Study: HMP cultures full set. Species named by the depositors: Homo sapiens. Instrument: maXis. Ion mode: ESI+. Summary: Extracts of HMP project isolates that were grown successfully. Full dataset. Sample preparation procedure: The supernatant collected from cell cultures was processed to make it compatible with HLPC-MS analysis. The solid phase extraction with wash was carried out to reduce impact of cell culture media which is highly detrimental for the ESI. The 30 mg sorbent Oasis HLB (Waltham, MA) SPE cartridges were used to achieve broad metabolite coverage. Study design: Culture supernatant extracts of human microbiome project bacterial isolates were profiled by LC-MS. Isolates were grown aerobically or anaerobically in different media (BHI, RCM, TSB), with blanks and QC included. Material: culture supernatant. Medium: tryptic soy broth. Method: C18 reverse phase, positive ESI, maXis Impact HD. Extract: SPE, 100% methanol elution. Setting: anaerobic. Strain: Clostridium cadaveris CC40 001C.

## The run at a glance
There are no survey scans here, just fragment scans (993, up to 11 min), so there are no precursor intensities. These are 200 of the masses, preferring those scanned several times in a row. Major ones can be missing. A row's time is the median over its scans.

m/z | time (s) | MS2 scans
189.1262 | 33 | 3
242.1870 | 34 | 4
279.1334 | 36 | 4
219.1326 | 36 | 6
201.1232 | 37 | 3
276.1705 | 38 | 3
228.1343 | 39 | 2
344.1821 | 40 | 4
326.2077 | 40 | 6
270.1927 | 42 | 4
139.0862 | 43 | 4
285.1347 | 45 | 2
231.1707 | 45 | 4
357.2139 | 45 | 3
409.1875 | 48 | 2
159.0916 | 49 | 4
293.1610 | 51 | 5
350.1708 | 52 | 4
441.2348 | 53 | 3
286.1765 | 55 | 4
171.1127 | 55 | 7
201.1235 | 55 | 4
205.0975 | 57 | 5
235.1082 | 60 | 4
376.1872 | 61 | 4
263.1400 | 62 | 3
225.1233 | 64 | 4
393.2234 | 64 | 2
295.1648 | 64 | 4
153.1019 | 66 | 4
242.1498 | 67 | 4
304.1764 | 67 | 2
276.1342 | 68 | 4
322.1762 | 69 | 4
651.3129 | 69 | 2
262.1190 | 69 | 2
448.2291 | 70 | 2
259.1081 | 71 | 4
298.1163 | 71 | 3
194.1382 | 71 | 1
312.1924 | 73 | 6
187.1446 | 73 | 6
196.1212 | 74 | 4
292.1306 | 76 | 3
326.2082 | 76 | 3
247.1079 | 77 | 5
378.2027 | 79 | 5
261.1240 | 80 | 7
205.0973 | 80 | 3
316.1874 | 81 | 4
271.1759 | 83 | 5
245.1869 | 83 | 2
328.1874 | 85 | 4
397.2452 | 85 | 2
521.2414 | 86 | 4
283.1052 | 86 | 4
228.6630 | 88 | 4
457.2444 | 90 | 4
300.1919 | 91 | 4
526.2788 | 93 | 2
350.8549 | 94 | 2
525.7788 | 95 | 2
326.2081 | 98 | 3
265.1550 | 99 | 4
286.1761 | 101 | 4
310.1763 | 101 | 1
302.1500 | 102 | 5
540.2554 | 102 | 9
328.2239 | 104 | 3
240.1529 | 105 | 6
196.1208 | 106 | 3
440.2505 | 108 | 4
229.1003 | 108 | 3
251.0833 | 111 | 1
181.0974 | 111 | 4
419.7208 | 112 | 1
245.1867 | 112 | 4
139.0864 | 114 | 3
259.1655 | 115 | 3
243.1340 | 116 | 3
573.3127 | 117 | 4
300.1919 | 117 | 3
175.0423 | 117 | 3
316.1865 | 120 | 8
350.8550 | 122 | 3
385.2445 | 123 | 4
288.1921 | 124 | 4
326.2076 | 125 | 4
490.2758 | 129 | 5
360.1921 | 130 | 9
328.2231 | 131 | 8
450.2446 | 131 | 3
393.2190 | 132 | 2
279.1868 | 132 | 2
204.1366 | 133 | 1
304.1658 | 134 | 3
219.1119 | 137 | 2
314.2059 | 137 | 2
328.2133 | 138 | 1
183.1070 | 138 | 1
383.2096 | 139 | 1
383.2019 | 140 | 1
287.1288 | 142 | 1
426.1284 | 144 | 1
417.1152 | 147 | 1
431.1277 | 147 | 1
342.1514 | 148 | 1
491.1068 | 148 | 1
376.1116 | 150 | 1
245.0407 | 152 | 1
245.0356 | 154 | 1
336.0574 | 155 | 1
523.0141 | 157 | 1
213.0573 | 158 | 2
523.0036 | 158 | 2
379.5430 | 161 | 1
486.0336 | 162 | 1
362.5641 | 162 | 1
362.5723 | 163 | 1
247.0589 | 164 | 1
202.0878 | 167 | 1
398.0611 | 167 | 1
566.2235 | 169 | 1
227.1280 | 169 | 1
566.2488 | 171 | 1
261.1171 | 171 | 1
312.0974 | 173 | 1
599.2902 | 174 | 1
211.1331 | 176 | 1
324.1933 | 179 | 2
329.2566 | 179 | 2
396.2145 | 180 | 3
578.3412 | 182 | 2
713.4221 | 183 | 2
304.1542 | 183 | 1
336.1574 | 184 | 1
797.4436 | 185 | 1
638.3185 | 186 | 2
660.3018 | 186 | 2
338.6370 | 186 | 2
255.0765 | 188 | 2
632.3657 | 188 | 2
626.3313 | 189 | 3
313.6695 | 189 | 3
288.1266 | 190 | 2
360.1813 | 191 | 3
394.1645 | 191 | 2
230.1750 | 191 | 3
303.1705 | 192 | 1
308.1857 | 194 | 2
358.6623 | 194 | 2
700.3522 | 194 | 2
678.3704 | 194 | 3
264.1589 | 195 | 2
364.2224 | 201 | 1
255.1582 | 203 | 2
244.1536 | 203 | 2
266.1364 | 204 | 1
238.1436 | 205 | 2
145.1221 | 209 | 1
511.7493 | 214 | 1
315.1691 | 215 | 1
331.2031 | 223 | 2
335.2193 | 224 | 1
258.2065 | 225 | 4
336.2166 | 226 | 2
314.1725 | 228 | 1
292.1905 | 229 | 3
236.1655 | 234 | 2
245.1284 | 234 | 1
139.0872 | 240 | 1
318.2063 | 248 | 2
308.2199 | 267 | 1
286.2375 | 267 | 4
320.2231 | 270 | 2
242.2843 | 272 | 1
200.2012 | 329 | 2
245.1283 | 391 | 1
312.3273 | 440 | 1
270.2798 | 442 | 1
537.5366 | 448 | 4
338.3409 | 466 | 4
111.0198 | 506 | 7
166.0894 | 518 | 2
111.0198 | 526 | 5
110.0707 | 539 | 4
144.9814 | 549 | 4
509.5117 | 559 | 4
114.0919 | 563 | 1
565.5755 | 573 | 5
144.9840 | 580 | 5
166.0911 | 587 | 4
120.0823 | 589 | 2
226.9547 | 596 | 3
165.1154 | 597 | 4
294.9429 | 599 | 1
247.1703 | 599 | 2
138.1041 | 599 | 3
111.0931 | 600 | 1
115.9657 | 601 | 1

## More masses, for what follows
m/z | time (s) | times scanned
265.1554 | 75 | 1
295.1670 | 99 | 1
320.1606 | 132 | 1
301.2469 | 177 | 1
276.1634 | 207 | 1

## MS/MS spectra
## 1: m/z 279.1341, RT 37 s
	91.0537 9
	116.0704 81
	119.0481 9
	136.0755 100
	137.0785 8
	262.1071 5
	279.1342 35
Neutral formula C14H18N2O4 ([M+H]+); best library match tyrosyl-proline, SMILES C1CCN(C(=O)C(N)Cc2ccc(O)cc2)C1C(=O)O. Belongs to Carboxylic acids and derivatives.
Assigned peaks: 91.0537 C7H7+ benzyl/tropylium; 116.0704 C5H10NO2+; 119.0481 C8H7O+; 136.0755 C8H10NO+ tyrosine immonium; 262.1071 C14H16NO4+ (loss of NH3); 279.1342 C14H19N2O4+ (precursor)

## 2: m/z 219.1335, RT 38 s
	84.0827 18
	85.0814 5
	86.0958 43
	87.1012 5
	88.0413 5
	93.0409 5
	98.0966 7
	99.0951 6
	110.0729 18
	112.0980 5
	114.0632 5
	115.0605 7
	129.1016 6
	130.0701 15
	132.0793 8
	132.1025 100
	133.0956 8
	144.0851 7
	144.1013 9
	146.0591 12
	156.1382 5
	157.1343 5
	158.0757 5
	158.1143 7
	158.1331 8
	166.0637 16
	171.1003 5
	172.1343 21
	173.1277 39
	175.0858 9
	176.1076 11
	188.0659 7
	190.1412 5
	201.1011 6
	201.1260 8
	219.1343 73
Likely Serylleucine, CC(C)CC(NC(=O)C(N)CO)C(=O)O or a close isomer (C9H18N2O4, [M+H]+). (p = 0.75). Class: Carboxylic acids and derivatives.
Structure candidates for C9H18N2O4 [M+H]+, most likely first: Serylleucine, CC(C)CC(NC(=O)C(N)CO)C(=O)O 0.43; Ser-Ile, CCC(C)C(NC(=O)C(N)CO)C(=O)O 0.09; other 0.48
Assigned peaks: 86.0958 C5H12N+; 98.0966 C6H12N+; 129.1016 C6H13N2O+ (loss of C3H6O3); 132.1025 C6H14NO2+ (loss of C3H5NO2); 133.0956 C5H13N2O2+ (loss of C4H6O2); 144.1013 C7H14NO2+ (loss of C2H5NO2); 157.1343 C8H17N2O+ (loss of CH2O3); 173.1277 C8H17N2O2+ (loss of CH2O2); 219.1343 C9H19N2O4+ (precursor)

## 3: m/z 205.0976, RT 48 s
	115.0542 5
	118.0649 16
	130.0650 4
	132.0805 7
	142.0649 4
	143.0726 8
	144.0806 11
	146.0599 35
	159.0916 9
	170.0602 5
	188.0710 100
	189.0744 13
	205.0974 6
[M+H]+ of Tryptophan (C11H12N2O2); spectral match. NC(Cc1c[nH]c2ccccc12)C(=O)O The isomer O=C(O)CNCc1c[nH]c2ccccc12 fits about as well. (Organoheterocyclic compounds / Indoles and derivatives).
Assigned peaks: 115.0542 C9H7+ (loss of C2H6N2O2); 118.0649 C8H8N+ (loss of C3H5NO2); 130.0650 C9H8N+ (loss of C2H5NO2); 132.0805 C9H10N+ (loss of C2H3NO2); 142.0649 C10H8N+ (loss of CH5NO2); 144.0806 C10H10N+ (loss of CH3NO2); 146.0599 C9H8NO+ (loss of C2H5NO); 159.0916 C10H11N2+ (loss of CH2O2); 170.0602 C11H8NO+ (loss of H2O + NH3); 188.0710 C11H10NO2+ (loss of NH3); 205.0974 C11H13N2O2+ (precursor)

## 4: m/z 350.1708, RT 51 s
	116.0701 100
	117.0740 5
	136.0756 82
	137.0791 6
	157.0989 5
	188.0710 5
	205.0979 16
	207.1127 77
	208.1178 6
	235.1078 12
Likely Ala-Tyr-Pro, CC(N)C(=O)NC(Cc1ccc(O)cc1)C(=O)N1CCCC1C(=O)O or a close isomer (C17H23N3O5, [M+H]+). (p = 0.71). Class: Carboxylic acids and derivatives.
Assigned peaks: 116.0701 C5H10NO2+; 136.0756 C8H10NO+; 188.0710 C11H10NO2+; 205.0979 C11H13N2O2+; 207.1127 C11H15N2O2+; 235.1078 C12H15N2O3+

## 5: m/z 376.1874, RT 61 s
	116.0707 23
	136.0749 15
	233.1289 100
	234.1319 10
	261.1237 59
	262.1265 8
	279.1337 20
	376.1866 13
Likely Pro-Tyr-Pro, O=C(NC(Cc1ccc(O)cc1)C(=O)N1CCCC1C(=O)O)C1CCCN1 or a close isomer (C19H25N3O5, [M+H]+). (p = 0.74).
Assigned peaks: 116.0707 C5H10NO2+; 136.0749 C8H10NO+; 233.1289 C13H17N2O2+; 261.1237 C14H17N2O3+; 279.1337 C14H19N2O4+ (loss of C5H7NO); 376.1866 C19H26N3O5+ (precursor)

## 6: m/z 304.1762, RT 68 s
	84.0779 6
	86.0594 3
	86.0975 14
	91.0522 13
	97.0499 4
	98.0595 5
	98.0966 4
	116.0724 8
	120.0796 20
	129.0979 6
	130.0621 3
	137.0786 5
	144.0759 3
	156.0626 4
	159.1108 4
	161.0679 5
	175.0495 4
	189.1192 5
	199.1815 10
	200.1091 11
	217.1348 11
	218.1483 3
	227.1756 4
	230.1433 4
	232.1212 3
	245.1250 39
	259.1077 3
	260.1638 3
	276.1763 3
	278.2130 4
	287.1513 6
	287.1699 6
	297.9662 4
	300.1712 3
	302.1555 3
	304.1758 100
Likely N=C(N)NCCCC1NC(=O)C(Cc2ccccc2)NC1=O or a close isomer (C15H21N5O2, [M+H]+). (p = 0.71). Class: Carboxylic acids and derivatives. A better scan would help confirm this.
Assigned peaks: 86.0594 C4H8NO+; 86.0975 C5H12N+; 98.0595 C5H8NO+; 98.0966 C6H12N+; 120.0796 C8H10N+; 130.0621 C4H8N3O2+; 144.0759 C5H10N3O2+; 175.0495 C9H7N2O2+; 217.1348 C13H17N2O+ (loss of C2H5N3O); 287.1513 C15H19N4O2+ (loss of NH3); 304.1758 C15H22N5O2+ (precursor)

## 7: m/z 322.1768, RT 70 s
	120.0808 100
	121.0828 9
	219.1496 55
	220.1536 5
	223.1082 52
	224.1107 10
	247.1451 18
Likely Val-Phe-Gly, CC(C)C(N)C(=O)NC(Cc1ccccc1)C(=O)NCC(=O)O or a close isomer (C16H23N3O4, [M+H]+). (p = 0.78). Class: Polypeptides.
Assigned peaks: 120.0808 C8H10N+; 219.1496 C13H19N2O+; 223.1082 C11H15N2O3+ (loss of C5H9NO); 247.1451 C14H19N2O2+ (loss of C2H5NO2)

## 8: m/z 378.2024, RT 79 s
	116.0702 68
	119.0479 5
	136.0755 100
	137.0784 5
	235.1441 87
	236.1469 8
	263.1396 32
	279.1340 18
Likely Tyr-Val-Pro, CC(C)C(NC(=O)C(N)Cc1ccc(O)cc1)C(=O)N1CCCC1C(=O)O or a close isomer (C19H27N3O5, [M+H]+). (p = 0.70). Class: Carboxylic acids and derivatives.
Assigned peaks: 116.0702 C5H10NO2+; 119.0479 C8H7O+; 136.0755 C8H10NO+; 235.1441 C13H19N2O2+; 263.1396 C14H19N2O3+; 279.1340 C14H19N2O4+ (loss of C5H9NO)

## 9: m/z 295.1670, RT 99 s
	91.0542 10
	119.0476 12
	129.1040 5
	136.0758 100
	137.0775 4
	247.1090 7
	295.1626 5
Formula C15H22N2O4, ion [M+H]+. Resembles H-Tyr-Leu-OH (CC(C)CC(NC(=O)C(N)Cc1ccc(O)cc1)C(=O)O) but not peak for peak; possibly an isomer. Alternative with the same formula: H-Tyr-Ile-OH (CCC(C)C(NC(=O)C(N)Cc1ccc(O)cc1)C(=O)O). Compound class: Carboxylic acids and derivatives.
Assigned peaks: 91.0542 C7H7+; 119.0476 C8H7O+; 136.0758 C8H10NO+; 295.1626 C15H23N2O4+ (precursor)

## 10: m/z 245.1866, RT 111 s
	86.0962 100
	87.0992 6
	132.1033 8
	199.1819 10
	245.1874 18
[M+H]+, C12H24N2O3, CC(C)CC(N)C(=O)NC(CC(C)C)C(=O)O, Leucylleucine [level 2] Could also be H-Leu-Ile-OH (CCC(C)C(NC(=O)C(N)CC(C)C)C(=O)O). Belongs to Organic acids and derivatives > Carboxylic acids and derivatives.
Assigned peaks: 86.0962 C5H12N+; 199.1819 C11H23N2O+ (loss of CH2O2); 245.1874 C12H25N2O3+ (precursor)

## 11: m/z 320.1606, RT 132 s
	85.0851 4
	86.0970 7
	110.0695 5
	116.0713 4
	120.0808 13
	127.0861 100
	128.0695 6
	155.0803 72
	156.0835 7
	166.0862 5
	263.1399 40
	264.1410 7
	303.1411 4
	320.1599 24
Likely Gly-Pro-Phe, NCC(=O)N1CCCC1C(=O)NC(Cc1ccccc1)C(=O)O or a close isomer (C16H21N3O4, [M+H]+). (p = 0.72). Class: Polypeptides.
Assigned peaks: 86.0970 C5H12N+; 116.0713 C5H10NO2+; 120.0808 C8H10N+; 127.0861 C6H11N2O+; 128.0695 C6H10NO2+; 155.0803 C7H11N2O2+; 166.0862 C9H12NO2+; 263.1399 C14H19N2O3+ (loss of C2H3NO); 320.1599 C16H22N3O4+ (precursor)

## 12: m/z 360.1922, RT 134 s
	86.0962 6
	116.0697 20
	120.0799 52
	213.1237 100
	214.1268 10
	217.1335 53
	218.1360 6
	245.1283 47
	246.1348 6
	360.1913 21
Likely Phe-Pro-Pro, NC(Cc1ccccc1)C(=O)N1CCCC1C(=O)N1CCCC1C(=O)O or a close isomer (C19H25N3O4, [M+H]+). (p = 0.75). Class: Polypeptides.
Assigned peaks: 86.0962 C5H12N+; 116.0697 C5H10NO2+; 120.0799 C8H10N+; 213.1237 C10H17N2O3+; 217.1335 C13H17N2O+; 245.1283 C14H17N2O2+; 360.1913 C19H26N3O4+ (precursor)

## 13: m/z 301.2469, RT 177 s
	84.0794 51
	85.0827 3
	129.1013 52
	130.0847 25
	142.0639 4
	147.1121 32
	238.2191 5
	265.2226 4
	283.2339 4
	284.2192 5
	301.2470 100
Tentatively Lys-C10:0, CCCCCCCCCC(=O)NC(CCCCN)C(=O)O (C16H32N2O3, [M+H]+). (p = 0.64). Class: Carboxylic acids and derivatives.
Structure candidates for C16H32N2O3 [M+H]+, most likely first: Lys-C10:0, CCCCCCCCCC(=O)NC(CCCCN)C(=O)O 0.64; other 0.36
Assigned peaks: 84.0794 C5H10N+; 129.1013 C6H13N2O+; 130.0847 C6H12NO2+; 147.1121 C6H15N2O2+; 284.2192 C16H30NO3+ (loss of NH3); 301.2470 C16H33N2O3+ (precursor)

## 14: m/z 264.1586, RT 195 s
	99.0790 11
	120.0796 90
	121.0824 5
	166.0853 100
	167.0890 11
Level 2: Phe-C6:0 | C15H21NO3 | [M+H]+ | CCCCCC(=O)NC(Cc1ccccc1)C(=O)O.
Assigned peaks: 99.0790 C6H11O+; 120.0796 C8H10N+ phenylalanine immonium; 166.0853 C9H12NO2+ (loss of C6H10O)

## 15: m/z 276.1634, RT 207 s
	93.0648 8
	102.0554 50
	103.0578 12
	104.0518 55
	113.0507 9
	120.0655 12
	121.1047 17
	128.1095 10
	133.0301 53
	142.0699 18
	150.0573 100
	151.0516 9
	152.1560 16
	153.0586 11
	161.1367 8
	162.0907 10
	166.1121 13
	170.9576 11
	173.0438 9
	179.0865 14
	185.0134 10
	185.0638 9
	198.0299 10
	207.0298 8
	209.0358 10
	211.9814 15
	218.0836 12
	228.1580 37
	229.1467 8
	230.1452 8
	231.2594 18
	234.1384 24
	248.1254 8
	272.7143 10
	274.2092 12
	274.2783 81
Likely Met-C8:0, CCCCCCCC(=O)NC(CCSC)C(=O)O (C13H25NO3S, [M+H]+). (p = 0.80). Class: Carboxylic acids and derivatives.
Structure candidates for C13H25NO3S [M+H]+, most likely first: Met-C8:0, CCCCCCCC(=O)NC(CCSC)C(=O)O 0.80; other 0.20
Assigned peaks: 102.0554 C4H8NO2+; 104.0518 C4H10NS+; 120.0655 C4H10NO3+; 133.0301 C5H9O2S+; 150.0573 C5H12NO2S+; 153.0586 C5H13O3S+; 161.1367 C9H21S+; 162.0907 C10H12NO+; 218.0836 C9H16NO3S+ (loss of C4H10); 228.1580 C12H22NO3+ (loss of CH4S)

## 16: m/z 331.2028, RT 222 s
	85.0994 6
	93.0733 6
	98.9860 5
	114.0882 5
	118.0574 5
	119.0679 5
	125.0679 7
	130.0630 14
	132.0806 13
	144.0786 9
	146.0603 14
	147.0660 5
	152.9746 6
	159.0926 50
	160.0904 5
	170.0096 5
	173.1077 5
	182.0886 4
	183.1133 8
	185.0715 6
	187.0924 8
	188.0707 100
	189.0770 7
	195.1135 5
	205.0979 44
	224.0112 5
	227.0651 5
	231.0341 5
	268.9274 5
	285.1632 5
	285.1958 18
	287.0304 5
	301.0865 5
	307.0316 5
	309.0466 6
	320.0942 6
Tentative: Trp-C8:0 (C19H26N2O3, [M+H]+), C(=O)(CCCCCCC)NC(Cc1c[nH]c2ccccc12)C(=O)O, or a close isomer.
Assigned peaks: 132.0806 C9H10N+; 146.0603 C9H8NO+; 159.0926 C10H11N2+; 188.0707 C11H10NO2+; 205.0979 C11H13N2O2+; 285.1958 C18H25N2O+ (loss of CH2O2)

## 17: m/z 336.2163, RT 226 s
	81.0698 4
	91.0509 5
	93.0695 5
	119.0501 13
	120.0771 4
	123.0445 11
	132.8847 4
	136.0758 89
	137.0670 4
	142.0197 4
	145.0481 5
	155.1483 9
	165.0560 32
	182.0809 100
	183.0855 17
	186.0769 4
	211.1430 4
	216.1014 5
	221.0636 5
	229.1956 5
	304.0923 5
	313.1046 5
Tentative: C10:0 N-Acyl Tyrosine (C19H29NO4, [M+H]+), CCCCCCCCCC(=O)NC(Cc1ccc(O)cc1)C(=O)O, or a close isomer. Class: Organic acids and derivatives > Carboxylic acids and derivatives.
Assigned peaks: 81.0698 C6H9+; 119.0501 C8H7O+; 123.0445 C7H7O2+; 136.0758 C8H10NO+; 182.0809 C9H12NO3+

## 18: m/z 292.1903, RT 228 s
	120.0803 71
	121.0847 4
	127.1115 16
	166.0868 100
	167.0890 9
Neutral formula C17H25NO3 ([M+H]+); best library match Phe-C8:0, SMILES CCCCCCCC(=O)NC(Cc1ccccc1)C(=O)O.
Assigned peaks: 120.0803 C8H10N+ phenylalanine immonium; 127.1115 C8H15O+; 166.0868 C9H12NO2+

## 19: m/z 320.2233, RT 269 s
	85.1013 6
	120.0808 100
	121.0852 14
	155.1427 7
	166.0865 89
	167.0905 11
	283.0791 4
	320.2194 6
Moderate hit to Phe-C10:0, CCCCCCCCCC(=O)NC(Cc1ccccc1)C(=O)O; C19H29NO3 as [M+H]+. The formula is firmer than the structure.
Assigned peaks: 85.1013 C6H13+; 120.0808 C8H10N+; 155.1427 C10H19O+; 166.0865 C9H12NO2+; 320.2194 C19H30NO3+ (precursor)

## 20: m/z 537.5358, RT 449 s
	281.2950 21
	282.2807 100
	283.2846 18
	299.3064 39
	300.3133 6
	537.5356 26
Tentatively N-[2-(hexadecanoylamino)ethyl]hexadecanamide, CCCCCCCCCCCCCCCC(=O)NCCNC(=O)CCCCCCCCCCCCCCC or a related isomer (C34H68N2O2, [M+H]+). (p = 0.67). Class: Fatty Acyls.
Assigned peaks: 281.2950 C18H37N2+; 282.2807 C18H36NO+; 299.3064 C18H39N2O+; 537.5356 C34H69N2O2+ (precursor)

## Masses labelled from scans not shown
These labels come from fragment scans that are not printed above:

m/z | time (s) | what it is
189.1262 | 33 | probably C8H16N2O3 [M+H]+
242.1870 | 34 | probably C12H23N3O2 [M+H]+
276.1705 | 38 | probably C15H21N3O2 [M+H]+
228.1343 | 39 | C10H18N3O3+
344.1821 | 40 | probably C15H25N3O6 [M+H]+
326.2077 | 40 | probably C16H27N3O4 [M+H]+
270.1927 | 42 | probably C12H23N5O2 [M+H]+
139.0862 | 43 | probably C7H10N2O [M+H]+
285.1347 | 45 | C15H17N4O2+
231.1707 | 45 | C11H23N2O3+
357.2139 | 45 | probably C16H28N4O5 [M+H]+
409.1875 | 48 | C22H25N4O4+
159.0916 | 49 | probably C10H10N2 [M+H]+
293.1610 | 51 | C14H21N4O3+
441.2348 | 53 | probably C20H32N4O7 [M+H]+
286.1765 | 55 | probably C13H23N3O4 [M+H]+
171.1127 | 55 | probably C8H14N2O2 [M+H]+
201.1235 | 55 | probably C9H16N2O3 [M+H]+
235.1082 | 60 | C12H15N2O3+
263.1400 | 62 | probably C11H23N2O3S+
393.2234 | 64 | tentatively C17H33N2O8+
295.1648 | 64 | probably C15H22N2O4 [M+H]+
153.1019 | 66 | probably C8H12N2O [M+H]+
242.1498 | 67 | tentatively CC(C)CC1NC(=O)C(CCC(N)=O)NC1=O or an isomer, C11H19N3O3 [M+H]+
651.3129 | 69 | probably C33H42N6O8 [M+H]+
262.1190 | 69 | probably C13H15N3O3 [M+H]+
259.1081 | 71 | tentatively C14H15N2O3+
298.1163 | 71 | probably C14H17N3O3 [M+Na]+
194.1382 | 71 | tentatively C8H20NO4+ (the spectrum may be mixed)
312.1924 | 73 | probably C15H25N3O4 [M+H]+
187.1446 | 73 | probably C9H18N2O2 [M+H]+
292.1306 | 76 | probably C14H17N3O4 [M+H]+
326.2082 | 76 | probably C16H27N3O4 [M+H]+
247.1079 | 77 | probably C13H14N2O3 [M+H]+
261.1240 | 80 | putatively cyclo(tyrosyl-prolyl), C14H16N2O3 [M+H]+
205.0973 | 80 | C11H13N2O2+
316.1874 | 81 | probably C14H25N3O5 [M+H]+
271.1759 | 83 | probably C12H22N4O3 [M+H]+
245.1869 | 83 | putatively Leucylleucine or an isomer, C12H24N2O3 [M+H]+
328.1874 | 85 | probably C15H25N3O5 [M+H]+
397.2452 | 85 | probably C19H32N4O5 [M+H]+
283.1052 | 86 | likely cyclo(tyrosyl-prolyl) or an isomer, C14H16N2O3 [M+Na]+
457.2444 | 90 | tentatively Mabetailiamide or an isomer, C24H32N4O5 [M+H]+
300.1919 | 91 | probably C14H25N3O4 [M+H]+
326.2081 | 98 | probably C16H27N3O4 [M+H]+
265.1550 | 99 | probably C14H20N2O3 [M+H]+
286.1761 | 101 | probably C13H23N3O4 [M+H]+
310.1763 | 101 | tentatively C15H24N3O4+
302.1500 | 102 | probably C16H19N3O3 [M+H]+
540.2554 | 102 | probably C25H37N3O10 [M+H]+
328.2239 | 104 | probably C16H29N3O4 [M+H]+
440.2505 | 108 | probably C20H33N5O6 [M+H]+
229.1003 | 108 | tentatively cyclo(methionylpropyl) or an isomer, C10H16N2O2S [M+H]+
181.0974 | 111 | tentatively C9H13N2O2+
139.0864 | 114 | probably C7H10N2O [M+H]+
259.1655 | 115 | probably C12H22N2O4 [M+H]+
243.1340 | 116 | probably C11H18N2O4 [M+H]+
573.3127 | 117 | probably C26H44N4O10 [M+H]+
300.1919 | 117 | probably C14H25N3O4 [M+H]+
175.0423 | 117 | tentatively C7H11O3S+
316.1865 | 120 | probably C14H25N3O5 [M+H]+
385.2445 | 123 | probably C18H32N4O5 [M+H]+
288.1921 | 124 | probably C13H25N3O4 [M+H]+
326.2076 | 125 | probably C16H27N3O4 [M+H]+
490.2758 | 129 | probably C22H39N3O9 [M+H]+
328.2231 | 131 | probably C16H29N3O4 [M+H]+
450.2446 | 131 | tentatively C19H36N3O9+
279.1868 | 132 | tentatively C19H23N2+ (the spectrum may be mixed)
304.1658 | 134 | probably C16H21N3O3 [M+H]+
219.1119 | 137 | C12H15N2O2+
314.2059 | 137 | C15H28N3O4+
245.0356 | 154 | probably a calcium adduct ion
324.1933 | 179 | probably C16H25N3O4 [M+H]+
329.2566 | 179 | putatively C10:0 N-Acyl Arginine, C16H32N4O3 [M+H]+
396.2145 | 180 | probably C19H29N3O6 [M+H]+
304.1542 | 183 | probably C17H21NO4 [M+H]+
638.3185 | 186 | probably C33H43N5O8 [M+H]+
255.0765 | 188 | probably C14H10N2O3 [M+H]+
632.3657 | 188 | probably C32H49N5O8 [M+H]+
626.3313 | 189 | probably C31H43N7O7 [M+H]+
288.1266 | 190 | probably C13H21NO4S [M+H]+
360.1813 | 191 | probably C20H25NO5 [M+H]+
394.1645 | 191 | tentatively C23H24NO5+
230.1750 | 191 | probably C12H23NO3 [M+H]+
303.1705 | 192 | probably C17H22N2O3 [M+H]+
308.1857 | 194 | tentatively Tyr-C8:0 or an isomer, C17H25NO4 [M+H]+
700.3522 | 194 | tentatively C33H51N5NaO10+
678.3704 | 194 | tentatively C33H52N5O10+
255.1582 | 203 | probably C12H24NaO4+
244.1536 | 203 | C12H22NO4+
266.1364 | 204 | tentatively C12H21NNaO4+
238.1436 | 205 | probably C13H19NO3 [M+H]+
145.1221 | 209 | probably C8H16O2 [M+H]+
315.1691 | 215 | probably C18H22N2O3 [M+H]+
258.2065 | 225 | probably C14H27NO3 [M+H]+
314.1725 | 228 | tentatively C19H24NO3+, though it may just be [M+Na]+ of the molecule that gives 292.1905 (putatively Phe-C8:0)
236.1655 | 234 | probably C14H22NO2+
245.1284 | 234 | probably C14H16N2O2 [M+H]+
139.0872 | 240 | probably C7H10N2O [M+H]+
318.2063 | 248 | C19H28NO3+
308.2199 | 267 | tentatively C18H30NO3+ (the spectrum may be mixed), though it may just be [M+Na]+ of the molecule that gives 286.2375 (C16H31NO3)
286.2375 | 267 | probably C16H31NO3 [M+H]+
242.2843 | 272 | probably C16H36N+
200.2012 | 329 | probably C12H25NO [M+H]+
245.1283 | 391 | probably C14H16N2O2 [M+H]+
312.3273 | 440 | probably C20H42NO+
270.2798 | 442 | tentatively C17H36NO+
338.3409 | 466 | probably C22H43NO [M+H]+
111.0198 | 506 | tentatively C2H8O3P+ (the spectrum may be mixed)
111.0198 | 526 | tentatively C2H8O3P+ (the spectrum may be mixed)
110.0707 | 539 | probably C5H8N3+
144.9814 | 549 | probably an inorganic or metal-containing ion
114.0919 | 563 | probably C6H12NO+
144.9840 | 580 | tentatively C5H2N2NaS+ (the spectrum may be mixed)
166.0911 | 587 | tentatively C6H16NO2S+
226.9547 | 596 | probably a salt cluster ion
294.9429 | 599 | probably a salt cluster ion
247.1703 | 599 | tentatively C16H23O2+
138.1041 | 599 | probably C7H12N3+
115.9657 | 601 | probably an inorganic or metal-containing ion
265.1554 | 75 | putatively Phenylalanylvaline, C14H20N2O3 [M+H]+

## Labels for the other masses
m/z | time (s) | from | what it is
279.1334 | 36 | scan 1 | putatively tyrosyl-proline, C14H18N2O4 [M+H]+
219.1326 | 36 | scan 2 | likely Serylleucine or an isomer, C9H18N2O4 [M+H]+
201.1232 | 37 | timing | probably [M+H-H2O]+ of the molecule that gives 219.1326 (likely Serylleucine or an isomer)
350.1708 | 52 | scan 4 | likely Ala-Tyr-Pro or an isomer, C17H23N3O5 [M+H]+
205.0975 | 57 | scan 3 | putatively Tryptophan or an isomer, C11H12N2O2 [M+H]+
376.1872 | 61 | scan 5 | likely Pro-Tyr-Pro or an isomer, C19H25N3O5 [M+H]+
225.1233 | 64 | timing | probably [M+H-NH3]+ of the molecule that gives 242.1498 (tentatively CC(C)CC1NC(=O)C(CCC(N)=O)NC1=O or an isomer)
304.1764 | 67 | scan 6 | likely N=C(N)NCCCC1NC(=O)C(Cc2ccccc2)NC1=O or an isomer, C15H21N5O2 [M+H]+
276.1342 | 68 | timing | probably [M+H]+ of the molecule that gives 298.1163 (C14H17N3O3)
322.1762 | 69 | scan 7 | likely Val-Phe-Gly or an isomer, C16H23N3O4 [M+H]+
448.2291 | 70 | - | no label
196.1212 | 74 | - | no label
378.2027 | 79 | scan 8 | likely Tyr-Val-Pro or an isomer, C19H27N3O5 [M+H]+
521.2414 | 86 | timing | probably [2M+H]+ of the molecule that gives 283.1052 (likely cyclo(tyrosyl-prolyl) or an isomer)
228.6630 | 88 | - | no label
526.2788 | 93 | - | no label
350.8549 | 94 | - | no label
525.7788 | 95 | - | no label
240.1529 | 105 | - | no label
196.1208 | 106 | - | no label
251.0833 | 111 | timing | probably [M+Na]+ of the molecule that gives 229.1003 (tentatively cyclo(methionylpropyl) or an isomer)
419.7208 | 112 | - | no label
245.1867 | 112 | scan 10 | putatively Leucylleucine or an isomer, C12H24N2O3 [M+H]+
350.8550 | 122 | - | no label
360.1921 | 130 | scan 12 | likely Phe-Pro-Pro or an isomer, C19H25N3O4 [M+H]+
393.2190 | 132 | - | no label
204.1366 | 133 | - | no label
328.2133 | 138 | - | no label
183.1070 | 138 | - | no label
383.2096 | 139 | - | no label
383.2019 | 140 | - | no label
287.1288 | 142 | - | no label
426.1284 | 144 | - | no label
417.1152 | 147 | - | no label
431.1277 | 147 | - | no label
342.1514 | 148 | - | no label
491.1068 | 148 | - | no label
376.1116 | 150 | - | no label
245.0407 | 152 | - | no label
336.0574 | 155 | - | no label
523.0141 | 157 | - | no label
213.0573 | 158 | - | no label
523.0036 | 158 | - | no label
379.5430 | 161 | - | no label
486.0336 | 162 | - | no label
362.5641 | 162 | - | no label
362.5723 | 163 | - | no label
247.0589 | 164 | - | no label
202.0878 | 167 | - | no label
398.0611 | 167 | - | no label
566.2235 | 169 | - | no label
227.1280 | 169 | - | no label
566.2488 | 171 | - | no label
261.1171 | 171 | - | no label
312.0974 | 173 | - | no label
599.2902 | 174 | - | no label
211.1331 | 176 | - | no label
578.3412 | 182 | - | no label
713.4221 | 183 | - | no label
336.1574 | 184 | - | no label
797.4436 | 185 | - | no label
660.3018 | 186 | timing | probably [M+Na]+ of the molecule that gives 638.3185 (C33H43N5O8)
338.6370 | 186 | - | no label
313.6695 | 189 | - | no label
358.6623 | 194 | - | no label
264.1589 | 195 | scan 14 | putatively Phe-C6:0, C15H21NO3 [M+H]+
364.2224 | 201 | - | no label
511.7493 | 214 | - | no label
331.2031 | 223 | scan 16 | tentatively Trp-C8:0 or an isomer, C19H26N2O3 [M+H]+
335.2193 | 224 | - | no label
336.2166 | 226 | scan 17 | tentatively C10:0 N-Acyl Tyrosine or an isomer, C19H29NO4 [M+H]+
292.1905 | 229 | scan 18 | putatively Phe-C8:0, C17H25NO3 [M+H]+
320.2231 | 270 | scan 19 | tentatively Phe-C10:0 or an isomer, C19H29NO3 [M+H]+
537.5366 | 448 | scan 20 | tentatively N-[2-(hexadecanoylamino)ethyl]hexadecanamide or an isomer, C34H68N2O2 [M+H]+, usually a lab contaminant
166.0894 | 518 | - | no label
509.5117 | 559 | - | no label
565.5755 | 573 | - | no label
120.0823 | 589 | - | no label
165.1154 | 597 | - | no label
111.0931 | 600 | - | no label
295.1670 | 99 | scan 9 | tentatively H-Tyr-Leu-OH or an isomer, C15H22N2O4 [M+H]+
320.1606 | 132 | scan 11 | likely Gly-Pro-Phe or an isomer, C16H21N3O4 [M+H]+
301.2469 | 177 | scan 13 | tentatively Lys-C10:0, C16H32N2O3 [M+H]+
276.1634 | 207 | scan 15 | likely Met-C8:0, C13H25NO3S [M+H]+

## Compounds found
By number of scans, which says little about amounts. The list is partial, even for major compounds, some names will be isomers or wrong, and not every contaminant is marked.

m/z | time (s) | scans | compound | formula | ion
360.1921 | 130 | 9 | likely Phe-Pro-Pro or an isomer | C19H25N3O4 | [M+H]+
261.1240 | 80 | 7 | putatively cyclo(tyrosyl-prolyl) | C14H16N2O3 | [M+H]+
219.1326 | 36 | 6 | likely Serylleucine or an isomer | C9H18N2O4 | [M+H]+
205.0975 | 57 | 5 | putatively Tryptophan or an isomer | C11H12N2O2 | [M+H]+
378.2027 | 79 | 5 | likely Tyr-Val-Pro or an isomer | C19H27N3O5 | [M+H]+
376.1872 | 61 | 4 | likely Pro-Tyr-Pro or an isomer | C19H25N3O5 | [M+H]+
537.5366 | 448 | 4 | tentatively N-[2-(hexadecanoylamino)ethyl]hexadecanamide or an isomer, usually a lab contaminant | C34H68N2O2 | [M+H]+
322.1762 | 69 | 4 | likely Val-Phe-Gly or an isomer | C16H23N3O4 | [M+H]+
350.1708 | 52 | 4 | likely Ala-Tyr-Pro or an isomer | C17H23N3O5 | [M+H]+
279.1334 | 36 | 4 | putatively tyrosyl-proline | C14H18N2O4 | [M+H]+
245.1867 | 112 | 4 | putatively Leucylleucine or an isomer | C12H24N2O3 | [M+H]+
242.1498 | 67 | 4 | tentatively CC(C)CC1NC(=O)C(CCC(N)=O)NC1=O or an isomer | C11H19N3O3 | [M+H]+
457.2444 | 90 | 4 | tentatively Mabetailiamide or an isomer | C24H32N4O5 | [M+H]+
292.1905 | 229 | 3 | putatively Phe-C8:0 | C17H25NO3 | [M+H]+
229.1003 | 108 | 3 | tentatively cyclo(methionylpropyl) or an isomer | C10H16N2O2S | [M+H]+
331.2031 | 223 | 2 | tentatively Trp-C8:0 or an isomer | C19H26N2O3 | [M+H]+
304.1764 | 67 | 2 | likely N=C(N)NCCCC1NC(=O)C(Cc2ccccc2)NC1=O or an isomer | C15H21N5O2 | [M+H]+
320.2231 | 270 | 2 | tentatively Phe-C10:0 or an isomer | C19H29NO3 | [M+H]+
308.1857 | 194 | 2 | tentatively Tyr-C8:0 or an isomer | C17H25NO4 | [M+H]+
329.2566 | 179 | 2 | putatively C10:0 N-Acyl Arginine | C16H32N4O3 | [M+H]+
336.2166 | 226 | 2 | tentatively C10:0 N-Acyl Tyrosine or an isomer | C19H29NO4 | [M+H]+
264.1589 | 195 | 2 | putatively Phe-C6:0 | C15H21NO3 | [M+H]+
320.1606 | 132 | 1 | likely Gly-Pro-Phe or an isomer | C16H21N3O4 | [M+H]+
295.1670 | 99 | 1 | tentatively H-Tyr-Leu-OH or an isomer | C15H22N2O4 | [M+H]+
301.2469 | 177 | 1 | tentatively Lys-C10:0 | C16H32N2O3 | [M+H]+
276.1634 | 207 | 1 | likely Met-C8:0 | C13H25NO3S | [M+H]+
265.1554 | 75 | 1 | putatively Phenylalanylvaline | C14H20N2O3 | [M+H]+